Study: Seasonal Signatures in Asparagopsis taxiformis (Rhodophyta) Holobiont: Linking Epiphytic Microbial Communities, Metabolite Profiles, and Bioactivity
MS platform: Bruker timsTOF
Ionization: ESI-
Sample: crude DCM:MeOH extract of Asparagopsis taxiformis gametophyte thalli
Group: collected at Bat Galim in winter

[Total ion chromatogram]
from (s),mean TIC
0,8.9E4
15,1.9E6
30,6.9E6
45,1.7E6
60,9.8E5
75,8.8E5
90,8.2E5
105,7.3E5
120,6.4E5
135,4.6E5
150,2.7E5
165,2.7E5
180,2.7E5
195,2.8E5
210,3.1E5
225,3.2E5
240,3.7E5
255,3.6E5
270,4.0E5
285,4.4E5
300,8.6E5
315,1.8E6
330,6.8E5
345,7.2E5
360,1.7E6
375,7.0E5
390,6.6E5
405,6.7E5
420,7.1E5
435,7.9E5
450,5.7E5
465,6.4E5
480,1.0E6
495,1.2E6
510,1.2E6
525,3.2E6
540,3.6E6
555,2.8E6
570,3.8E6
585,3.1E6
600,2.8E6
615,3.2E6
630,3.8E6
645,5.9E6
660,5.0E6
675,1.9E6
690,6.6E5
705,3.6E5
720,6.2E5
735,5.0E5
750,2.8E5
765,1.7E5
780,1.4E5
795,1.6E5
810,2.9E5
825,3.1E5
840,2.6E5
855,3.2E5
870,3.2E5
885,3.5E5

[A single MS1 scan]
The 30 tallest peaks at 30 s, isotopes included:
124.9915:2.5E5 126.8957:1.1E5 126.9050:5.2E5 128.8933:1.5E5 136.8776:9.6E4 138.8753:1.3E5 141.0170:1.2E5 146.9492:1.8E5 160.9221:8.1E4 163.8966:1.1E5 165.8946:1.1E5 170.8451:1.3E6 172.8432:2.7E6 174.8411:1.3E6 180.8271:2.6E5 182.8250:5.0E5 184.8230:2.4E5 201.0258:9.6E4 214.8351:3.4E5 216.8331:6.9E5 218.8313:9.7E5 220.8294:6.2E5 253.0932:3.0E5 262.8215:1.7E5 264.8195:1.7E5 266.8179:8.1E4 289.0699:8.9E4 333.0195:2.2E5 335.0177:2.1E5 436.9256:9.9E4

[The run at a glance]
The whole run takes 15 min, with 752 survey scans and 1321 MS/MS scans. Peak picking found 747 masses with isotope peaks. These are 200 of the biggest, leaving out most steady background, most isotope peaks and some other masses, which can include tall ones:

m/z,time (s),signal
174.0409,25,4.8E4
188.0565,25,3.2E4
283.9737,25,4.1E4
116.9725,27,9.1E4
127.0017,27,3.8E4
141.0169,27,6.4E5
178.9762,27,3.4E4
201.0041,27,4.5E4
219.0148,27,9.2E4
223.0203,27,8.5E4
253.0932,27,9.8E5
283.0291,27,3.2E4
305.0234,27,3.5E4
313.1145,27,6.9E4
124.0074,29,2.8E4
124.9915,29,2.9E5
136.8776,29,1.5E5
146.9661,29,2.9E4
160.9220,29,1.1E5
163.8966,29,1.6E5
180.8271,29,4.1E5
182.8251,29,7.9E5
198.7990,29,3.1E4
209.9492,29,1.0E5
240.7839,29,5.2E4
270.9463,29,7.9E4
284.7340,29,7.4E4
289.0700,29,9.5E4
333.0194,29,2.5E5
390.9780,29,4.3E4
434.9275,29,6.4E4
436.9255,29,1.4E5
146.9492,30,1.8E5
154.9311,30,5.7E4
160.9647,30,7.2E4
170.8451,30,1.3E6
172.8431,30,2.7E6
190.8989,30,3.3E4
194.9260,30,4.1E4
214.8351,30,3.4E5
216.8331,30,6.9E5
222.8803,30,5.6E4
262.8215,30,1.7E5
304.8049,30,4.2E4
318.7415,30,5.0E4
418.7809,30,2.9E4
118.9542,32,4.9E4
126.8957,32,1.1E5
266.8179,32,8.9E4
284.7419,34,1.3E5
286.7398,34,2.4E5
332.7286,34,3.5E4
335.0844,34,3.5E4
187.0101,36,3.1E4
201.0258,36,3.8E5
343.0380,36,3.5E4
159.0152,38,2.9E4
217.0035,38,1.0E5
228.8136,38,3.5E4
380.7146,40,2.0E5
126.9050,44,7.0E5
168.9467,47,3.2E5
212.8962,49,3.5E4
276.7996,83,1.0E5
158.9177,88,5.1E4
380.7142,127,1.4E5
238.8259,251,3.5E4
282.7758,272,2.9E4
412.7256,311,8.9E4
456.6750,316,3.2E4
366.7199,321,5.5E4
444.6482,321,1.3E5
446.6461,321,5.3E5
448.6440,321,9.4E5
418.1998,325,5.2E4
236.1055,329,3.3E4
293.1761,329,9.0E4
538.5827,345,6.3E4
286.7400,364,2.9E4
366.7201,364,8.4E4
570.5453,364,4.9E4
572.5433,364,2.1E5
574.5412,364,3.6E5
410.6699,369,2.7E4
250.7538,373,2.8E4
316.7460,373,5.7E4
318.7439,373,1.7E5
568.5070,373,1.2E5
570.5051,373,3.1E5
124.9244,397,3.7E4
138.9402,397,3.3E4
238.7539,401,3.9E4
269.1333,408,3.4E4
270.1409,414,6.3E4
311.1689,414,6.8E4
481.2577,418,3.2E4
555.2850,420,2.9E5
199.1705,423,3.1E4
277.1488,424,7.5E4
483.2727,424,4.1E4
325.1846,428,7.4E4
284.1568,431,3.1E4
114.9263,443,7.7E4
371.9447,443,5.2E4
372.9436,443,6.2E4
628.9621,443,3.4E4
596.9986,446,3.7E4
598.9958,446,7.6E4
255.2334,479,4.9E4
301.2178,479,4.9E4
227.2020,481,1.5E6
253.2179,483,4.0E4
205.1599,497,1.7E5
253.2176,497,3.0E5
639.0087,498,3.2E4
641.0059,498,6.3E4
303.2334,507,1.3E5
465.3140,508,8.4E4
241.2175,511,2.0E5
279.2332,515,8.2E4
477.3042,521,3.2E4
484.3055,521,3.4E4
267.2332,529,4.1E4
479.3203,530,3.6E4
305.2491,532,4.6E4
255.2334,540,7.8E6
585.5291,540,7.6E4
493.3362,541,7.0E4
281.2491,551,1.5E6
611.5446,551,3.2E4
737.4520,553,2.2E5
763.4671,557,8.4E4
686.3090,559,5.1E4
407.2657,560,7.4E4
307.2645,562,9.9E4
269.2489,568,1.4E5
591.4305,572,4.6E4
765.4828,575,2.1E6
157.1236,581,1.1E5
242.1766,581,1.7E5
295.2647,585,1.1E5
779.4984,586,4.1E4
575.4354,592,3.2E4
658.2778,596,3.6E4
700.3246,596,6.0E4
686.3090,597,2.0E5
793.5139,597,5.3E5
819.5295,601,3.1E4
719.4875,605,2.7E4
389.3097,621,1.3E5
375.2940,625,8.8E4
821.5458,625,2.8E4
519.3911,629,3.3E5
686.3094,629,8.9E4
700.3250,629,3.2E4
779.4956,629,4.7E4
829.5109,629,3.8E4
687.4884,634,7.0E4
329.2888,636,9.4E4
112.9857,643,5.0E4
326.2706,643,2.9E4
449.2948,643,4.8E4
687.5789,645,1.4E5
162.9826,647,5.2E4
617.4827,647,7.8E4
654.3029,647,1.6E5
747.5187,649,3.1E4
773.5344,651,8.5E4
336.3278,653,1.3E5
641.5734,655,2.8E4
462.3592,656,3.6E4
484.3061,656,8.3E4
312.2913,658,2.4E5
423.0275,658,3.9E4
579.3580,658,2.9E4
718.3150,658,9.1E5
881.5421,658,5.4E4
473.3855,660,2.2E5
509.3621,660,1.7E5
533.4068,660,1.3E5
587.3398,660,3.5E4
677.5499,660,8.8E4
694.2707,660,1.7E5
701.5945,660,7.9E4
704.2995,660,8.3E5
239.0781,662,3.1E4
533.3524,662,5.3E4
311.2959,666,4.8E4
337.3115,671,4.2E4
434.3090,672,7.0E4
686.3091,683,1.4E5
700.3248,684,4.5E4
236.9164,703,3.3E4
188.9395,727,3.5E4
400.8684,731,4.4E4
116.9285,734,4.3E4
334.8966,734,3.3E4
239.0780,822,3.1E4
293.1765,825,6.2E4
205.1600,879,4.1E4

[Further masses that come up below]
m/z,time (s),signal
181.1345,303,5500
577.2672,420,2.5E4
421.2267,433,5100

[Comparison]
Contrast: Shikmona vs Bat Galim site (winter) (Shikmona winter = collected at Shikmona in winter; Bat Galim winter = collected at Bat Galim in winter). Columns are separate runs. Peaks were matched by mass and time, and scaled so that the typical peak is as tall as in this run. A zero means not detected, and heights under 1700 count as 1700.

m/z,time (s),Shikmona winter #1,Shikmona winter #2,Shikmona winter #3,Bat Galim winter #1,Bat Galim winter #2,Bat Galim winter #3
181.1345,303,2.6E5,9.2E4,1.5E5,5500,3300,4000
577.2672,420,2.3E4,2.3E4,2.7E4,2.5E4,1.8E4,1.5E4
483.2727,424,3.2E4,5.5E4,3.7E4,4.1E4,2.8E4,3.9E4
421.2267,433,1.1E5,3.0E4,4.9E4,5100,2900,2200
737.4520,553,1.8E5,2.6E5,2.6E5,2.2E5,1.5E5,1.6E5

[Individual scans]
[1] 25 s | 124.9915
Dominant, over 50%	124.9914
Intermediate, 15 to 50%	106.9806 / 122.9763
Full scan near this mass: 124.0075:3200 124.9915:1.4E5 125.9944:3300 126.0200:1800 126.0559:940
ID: C2H5O4S-; most likely C2H6O4S as [M-H]-. No structure assigned. (p = 0.98).
Candidates for C2H6O4S [M-H]-, with the chance of each: Isethionic acid, O=S(=O)(O)CCO, p=0.50; 1-hydroxyethane-1-sulfonic acid, CC(O)S(=O)(=O)O, p=0.05; not listed, p=0.45
Assigned peaks: 106.9806 = C2H3O3S-; 124.9914 = C2H5O4S- (precursor)

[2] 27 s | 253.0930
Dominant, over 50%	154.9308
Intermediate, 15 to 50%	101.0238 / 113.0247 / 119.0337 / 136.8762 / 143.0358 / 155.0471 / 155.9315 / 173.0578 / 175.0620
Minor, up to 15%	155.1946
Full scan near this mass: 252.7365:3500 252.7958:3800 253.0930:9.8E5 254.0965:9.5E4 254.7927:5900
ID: C9H17O8-; most likely C9H18O8 as [M-H]-. No structure assigned. Much of the strong signal is not assigned to this ion.

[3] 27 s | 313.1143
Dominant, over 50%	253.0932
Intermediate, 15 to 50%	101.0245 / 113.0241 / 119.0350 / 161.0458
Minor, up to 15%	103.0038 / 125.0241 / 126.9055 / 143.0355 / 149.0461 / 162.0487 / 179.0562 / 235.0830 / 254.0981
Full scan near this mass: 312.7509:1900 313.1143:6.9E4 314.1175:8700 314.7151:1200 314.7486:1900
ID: C11H21O10-; most likely C9H18O8 as [M+CH3COO]-. No structure assigned. (p = 0.97).
Candidates for C9H18O8 [M+CH3COO]-, with the chance of each: 3-(2,3-dihydroxypropoxy)-6-(hydroxymethyl)oxane-2,4,5-triol, OCC(O)COC1C(O)OC(CO)C(O)C1O, p=0.19; OCC(O)COC1OC(CO)C(O)C(O)C1O, p=0.12; 2-(alpha-galactosyl)glycerol, OCC(CO)OC1OC(CO)C(O)C(O)C1O, p=0.09; 6-(2,3-dihydroxypropoxymethyl)oxane-2,3,4,5-tetrol, OCC(O)COCC1OC(O)C(O)C(O)C1O, p=0.03; not listed, p=0.57
Assigned peaks: 101.0245 = C4H5O3-; 113.0241 = C5H5O3-; 119.0350 = C4H7O4-; 125.0241 = C6H5O3-; 143.0355 = C6H7O4-; 161.0458 = C6H9O5-; 179.0562 = C6H11O6-; 253.0932 = C9H17O8-

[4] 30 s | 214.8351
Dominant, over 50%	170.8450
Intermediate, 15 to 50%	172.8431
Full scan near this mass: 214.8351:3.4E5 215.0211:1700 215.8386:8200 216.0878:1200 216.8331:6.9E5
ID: [M-H]- of C2H2Br2O2, probably Dibromoacetic acid, O=C(O)C(Br)Br. (p = 0.81). Class: Carboxylic acids and derivatives.
Candidates for C2H2Br2O2 [M-H]-, with the chance of each: Dibromoacetic acid, O=C(O)C(Br)Br, p=0.81; not listed, p=0.19
Assigned peaks: 170.8450 = CHBr2-

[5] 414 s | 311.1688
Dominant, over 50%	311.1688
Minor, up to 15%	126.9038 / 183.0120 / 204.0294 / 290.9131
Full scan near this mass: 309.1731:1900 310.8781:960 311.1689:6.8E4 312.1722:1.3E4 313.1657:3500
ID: C17H27O3S-; most likely C17H28O3S as [M-H]-. No structure assigned. (p = 0.87). Class: Benzene and substituted derivatives.
Assigned peaks: 183.0120 = C8H7O3S-; 311.1688 = C17H27O3S- (precursor)

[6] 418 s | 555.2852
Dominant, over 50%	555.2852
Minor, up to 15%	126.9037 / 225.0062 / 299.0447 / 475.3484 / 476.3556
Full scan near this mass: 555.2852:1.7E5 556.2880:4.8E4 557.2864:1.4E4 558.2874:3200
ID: C25H47O11S-; most likely C25H48O11S as [M-H]-. No structure assigned.

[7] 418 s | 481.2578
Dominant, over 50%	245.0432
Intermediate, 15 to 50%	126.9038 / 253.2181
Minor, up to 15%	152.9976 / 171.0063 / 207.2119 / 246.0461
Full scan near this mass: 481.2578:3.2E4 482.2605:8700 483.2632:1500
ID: C22H42O9P-; most likely C22H43O9P as [M-H]-. No structure assigned. (p = 0.98). Class: Glycerophospholipids.
Assigned peaks: 171.0063 = C3H8O6P-; 207.2119 = C15H27-; 245.0432 = C6H14O8P-; 253.2181 = C16H29O2-

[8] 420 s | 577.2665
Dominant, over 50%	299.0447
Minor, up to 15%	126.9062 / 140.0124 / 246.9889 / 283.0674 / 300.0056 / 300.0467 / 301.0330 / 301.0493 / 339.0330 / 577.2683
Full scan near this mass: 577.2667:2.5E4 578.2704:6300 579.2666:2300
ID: Elutes with scan 6, and together they fit one molecule, C25H48O11S, as [M-H]- there and [M+Na-2H]- here. Tentatively the lipid SQMG 16:0 (C25H48O11S, [M+Na-2H]-). This ion alone may not settle the call. (p = 0.67).
Assigned peaks: 299.0447 = C9H15O9S-; 577.2683 = C25H46NaO11S- (precursor)

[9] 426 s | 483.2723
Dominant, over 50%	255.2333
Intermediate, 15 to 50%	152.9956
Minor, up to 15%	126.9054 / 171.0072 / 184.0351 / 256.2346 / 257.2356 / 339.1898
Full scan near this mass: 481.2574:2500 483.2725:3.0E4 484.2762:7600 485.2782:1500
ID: C22H45O9P, seen as [M-H]-: LPG 16:0. Branching and the place of the chain on the backbone are not determined. Class: lysophosphatidylglycerol.
Assigned peaks: 152.9956 = C3H6O5P-; 171.0072 = C3H8O6P-; 255.2333 = C16H31O2-

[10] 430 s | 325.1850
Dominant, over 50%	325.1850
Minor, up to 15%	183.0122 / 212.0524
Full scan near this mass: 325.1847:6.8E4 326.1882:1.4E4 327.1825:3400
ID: C18H29O3S-; most likely C18H30O3S as [M-H]-. No structure assigned. (p = 0.93). Class: Benzene and substituted derivatives. This scan alone may not settle the call.
Candidates for C18H30O3S [M-H]-, with the chance of each: 4-dodecan-3-ylbenzenesulfonic acid, CCCCCCCCCC(CC)c1ccc(S(=O)(=O)O)cc1, p=0.17; 4-dodecan-2-ylbenzenesulfonic acid, CCCCCCCCCCC(C)c1ccc(S(=O)(=O)O)cc1, p=0.07; Dodecylbenzenesulfonic acid, CCCCCCCCCCCCc1ccc(S(=O)(=O)O)cc1, p=0.05; not listed, p=0.71
Assigned peaks: 183.0122 = C8H7O3S-; 325.1850 = C18H29O3S- (precursor)

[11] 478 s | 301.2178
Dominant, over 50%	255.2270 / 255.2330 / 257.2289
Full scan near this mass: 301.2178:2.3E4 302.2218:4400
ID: C20H29O2-; most likely C20H30O2 as [M-H]-. No structure assigned. Much of the strong signal is not assigned to this ion.

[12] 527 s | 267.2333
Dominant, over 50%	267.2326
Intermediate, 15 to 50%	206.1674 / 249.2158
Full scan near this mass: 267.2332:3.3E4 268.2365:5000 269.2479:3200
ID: Tentatively the lipid FA 17:1 (C17H32O2, [M-H]-). (p = 0.60).
Assigned peaks: 206.1674 = C14H22O-•; 267.2326 = C17H31O2- (precursor)

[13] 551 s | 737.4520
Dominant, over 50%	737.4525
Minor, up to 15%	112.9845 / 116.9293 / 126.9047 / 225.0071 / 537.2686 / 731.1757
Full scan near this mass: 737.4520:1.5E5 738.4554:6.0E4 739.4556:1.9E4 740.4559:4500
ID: Fragments are those of a sulfoquinovosyldiacylglycerol. Mass fits SQDG 28:0, C37H70O12S, as [M-H]-.
Assigned peaks: 225.0071 = C6H9O7S-; 737.4525 = C37H69O12S- (precursor)

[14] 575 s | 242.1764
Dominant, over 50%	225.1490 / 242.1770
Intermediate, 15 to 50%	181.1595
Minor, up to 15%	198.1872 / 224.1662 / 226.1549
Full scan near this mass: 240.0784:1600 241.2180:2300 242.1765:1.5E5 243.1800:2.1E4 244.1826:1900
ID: C13H24NO3-; most likely C13H25NO3 as [M-H]-. No structure assigned. (p = 1.00).
Candidates for C13H25NO3 [M-H]-, with the chance of each: 13-amino-13-oxotridecanoic acid, NC(=O)CCCCCCCCCCCC(=O)O (in silico), p=0.17; not listed, p=0.83
Assigned peaks: 181.1595 = C12H21O-; 198.1872 = C12H24NO-; 224.1662 = C13H22NO2-; 225.1490 = C13H21O3-; 242.1770 = C13H24NO3- (precursor)

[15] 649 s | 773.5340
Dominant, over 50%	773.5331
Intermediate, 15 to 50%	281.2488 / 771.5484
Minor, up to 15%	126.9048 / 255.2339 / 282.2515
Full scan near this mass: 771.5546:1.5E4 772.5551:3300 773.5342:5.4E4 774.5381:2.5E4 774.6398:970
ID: C42H78O10P-; most likely C42H79O10P as [M-H]-. No structure assigned.

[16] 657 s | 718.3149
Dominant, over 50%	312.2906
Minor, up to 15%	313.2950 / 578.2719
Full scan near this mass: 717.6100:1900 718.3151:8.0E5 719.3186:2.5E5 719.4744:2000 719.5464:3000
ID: Ion C35H41FN9O7-; neutral C35H42FN9O7, RDBE 19; structure open.

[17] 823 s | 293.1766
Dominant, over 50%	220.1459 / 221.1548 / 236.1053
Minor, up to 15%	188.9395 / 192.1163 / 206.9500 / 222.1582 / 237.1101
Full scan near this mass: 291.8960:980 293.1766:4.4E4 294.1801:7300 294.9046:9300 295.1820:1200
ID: Tentatively CC(C)(C)C1=CC(O)(CCC(=O)O)C=C(C(C)(C)C)C1=O or a related isomer (C17H26O4, [M-H]-). (p = 0.51).
Candidates for C17H26O4 [M-H]-, with the chance of each: CC(C)(C)C1=CC(O)(CCC(=O)O)C=C(C(C)(C)C)C1=O, p=0.34; 2-(3,5-ditert-butyl-4-hydroxyphenoxy)propanoic acid, CC(Oc1cc(C(C)(C)C)c(O)c(C(C)(C)C)c1)C(=O)O, p=0.10; not listed, p=0.56
Assigned peaks: 221.1548 = C14H21O2-; 236.1053 = C13H16O4-•

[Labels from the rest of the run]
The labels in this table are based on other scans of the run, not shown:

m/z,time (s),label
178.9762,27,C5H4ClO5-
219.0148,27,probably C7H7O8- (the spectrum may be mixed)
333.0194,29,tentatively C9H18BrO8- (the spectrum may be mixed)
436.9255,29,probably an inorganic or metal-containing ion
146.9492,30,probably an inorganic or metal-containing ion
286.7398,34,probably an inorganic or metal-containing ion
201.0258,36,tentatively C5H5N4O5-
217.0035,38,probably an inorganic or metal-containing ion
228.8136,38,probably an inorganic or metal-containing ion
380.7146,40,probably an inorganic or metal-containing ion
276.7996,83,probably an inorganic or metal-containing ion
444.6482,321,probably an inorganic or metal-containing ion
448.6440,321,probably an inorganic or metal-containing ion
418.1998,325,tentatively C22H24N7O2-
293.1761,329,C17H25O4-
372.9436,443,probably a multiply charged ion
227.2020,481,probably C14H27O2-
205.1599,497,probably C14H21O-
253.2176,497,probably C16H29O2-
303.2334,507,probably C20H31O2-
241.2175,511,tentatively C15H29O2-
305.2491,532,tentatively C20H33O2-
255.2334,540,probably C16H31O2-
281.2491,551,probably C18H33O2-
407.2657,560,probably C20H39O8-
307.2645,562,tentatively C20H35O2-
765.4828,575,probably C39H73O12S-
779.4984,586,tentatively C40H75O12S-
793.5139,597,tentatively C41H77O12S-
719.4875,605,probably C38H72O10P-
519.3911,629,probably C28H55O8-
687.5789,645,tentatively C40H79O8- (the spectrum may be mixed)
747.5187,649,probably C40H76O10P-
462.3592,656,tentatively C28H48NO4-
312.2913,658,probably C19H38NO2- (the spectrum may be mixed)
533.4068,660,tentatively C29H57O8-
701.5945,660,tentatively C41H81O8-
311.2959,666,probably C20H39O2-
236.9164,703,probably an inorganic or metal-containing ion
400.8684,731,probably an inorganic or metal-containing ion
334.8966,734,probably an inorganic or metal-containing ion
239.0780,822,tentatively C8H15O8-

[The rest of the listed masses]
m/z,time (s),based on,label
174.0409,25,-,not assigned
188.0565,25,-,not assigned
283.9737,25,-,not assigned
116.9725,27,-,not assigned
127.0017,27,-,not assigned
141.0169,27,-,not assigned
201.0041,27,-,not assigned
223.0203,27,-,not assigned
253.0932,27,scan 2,probably C9H18O8 [M-H]- (the spectrum may be mixed)
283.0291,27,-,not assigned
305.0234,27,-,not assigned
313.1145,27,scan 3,probably C9H18O8 [M+CH3COO]-
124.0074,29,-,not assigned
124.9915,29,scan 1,probably C2H6O4S [M-H]-
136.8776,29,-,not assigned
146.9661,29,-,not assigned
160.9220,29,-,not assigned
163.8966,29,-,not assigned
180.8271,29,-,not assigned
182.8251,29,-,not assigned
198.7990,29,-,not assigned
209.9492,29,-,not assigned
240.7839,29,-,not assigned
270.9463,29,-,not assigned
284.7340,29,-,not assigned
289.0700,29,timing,probably [M+Cl]- of the molecule that gives 253.0932 (C9H18O8)
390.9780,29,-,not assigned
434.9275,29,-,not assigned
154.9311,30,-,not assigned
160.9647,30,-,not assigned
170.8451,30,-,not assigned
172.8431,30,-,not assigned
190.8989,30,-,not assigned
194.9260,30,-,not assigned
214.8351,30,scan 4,"likely Dibromoacetic acid, C2H2Br2O2 [M-H]-"
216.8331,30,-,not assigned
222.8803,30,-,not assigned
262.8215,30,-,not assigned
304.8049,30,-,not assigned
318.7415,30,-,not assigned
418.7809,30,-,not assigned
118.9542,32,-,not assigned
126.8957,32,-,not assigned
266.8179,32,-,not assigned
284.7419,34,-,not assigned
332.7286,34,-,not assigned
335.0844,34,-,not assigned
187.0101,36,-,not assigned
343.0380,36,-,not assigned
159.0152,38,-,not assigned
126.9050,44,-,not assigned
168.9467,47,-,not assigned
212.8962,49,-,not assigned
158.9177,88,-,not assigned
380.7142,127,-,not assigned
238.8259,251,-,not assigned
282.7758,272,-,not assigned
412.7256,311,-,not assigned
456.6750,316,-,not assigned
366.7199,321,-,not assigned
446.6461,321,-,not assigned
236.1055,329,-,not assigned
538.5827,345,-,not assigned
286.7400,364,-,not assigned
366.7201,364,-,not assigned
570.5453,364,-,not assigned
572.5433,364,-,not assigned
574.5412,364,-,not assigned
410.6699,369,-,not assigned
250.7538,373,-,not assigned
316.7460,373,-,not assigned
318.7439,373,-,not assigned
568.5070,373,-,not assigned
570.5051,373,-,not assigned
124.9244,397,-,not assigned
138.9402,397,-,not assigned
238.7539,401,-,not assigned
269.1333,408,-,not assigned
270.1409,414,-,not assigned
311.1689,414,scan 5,probably C17H28O3S [M-H]-
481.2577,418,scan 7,probably C22H43O9P [M-H]-
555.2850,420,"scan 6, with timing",probably [M-H]- of the molecule that gives 577.2672 (tentatively SQMG 16:0)
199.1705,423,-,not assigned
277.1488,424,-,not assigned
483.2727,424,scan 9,"putatively LPG 16:0, C22H45O9P [M-H]-"
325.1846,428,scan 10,probably C18H30O3S [M-H]-
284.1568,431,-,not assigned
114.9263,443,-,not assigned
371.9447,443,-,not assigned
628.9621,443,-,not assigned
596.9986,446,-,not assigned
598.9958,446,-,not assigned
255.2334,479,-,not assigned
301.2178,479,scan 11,probably C20H30O2 [M-H]- (the spectrum may be mixed)
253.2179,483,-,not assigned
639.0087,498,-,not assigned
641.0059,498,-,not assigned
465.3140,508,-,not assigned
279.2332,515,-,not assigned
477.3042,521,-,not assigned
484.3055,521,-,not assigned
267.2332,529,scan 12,"tentatively FA 17:1, C17H32O2 [M-H]-"
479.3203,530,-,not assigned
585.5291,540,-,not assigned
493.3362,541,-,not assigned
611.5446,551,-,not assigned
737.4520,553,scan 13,"SQDG 28:0, C37H70O12S [M-H]-"
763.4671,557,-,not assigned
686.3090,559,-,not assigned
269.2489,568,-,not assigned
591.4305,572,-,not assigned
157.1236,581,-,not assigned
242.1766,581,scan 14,probably C13H25NO3 [M-H]-
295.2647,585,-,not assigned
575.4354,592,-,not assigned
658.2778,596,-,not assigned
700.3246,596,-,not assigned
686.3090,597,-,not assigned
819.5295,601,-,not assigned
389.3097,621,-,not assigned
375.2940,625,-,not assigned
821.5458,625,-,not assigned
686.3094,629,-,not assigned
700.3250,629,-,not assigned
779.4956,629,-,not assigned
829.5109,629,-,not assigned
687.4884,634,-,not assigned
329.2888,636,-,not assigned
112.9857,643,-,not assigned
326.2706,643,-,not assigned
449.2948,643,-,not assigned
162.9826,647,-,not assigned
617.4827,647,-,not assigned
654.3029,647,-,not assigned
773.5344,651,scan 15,probably C42H79O10P [M-H]-
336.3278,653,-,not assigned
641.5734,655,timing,probably [M-H]- of the molecule that gives 701.5945 (tentatively C39H78O6)
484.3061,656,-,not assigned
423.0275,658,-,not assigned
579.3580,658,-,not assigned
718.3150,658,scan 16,"C35H41FN9O7-, which with 704.2995 and 694.2707 fits [M+CH3COO]- of C33H38FN9O5"
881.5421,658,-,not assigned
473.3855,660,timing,probably [M-H]- of the molecule that gives 533.4068 (tentatively C27H54O6)
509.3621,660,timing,probably [M+Cl]- of the molecule that gives 533.4068 (tentatively C27H54O6)
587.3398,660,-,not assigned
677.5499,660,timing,probably [M+Cl]- of the molecule that gives 701.5945 (tentatively C39H78O6)
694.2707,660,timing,probably [M+Cl]- of the molecule that gives 718.3150 (C33H38FN9O5)
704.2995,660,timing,probably [M+HCOO]- of the molecule that gives 718.3150 (C33H38FN9O5)
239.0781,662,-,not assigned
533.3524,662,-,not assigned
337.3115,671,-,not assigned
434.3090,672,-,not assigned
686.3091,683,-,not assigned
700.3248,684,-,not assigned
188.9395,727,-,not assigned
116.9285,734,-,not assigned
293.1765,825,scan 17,"tentatively CC(C)(C)C1=CC(O)(CCC(=O)O)C=C(C(C)(C)C)C1=O or an isomer, C17H26O4 [M-H]-, usually a lab contaminant"
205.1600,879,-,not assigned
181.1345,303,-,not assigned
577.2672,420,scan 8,"tentatively SQMG 16:0, C25H48O11S [M+Na-2H]-"
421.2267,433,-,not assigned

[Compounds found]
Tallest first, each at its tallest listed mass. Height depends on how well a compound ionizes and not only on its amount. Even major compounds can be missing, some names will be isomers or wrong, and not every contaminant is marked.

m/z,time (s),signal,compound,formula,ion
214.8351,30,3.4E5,likely Dibromoacetic acid,C2H2Br2O2,[M-H]-
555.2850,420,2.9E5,tentatively SQMG 16:0,C25H48O11S,probably [M-H]-
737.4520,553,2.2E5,SQDG 28:0,C37H70O12S,[M-H]-
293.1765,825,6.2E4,"tentatively CC(C)(C)C1=CC(O)(CCC(=O)O)C=C(C(C)(C)C)C1=O or an isomer, usually a lab contaminant",C17H26O4,[M-H]-
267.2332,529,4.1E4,tentatively FA 17:1,C17H32O2,[M-H]-
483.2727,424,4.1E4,putatively LPG 16:0,C22H45O9P,[M-H]-

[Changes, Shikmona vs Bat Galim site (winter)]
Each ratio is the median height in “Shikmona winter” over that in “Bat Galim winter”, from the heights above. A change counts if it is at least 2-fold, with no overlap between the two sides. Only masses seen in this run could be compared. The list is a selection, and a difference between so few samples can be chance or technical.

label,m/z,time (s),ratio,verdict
not assigned,181.1345,303,38,higher in Shikmona winter
not assigned,421.2267,433,17,higher in Shikmona winter
"SQDG 28:0, C37H70O12S [M-H]-",737.4520,553,1.6,no clear change
"tentatively SQMG 16:0, C25H48O11S [M+Na-2H]-",577.2672,420,1.3,no clear change
"putatively LPG 16:0, C22H45O9P [M-H]-",483.2727,424,0.95,no clear change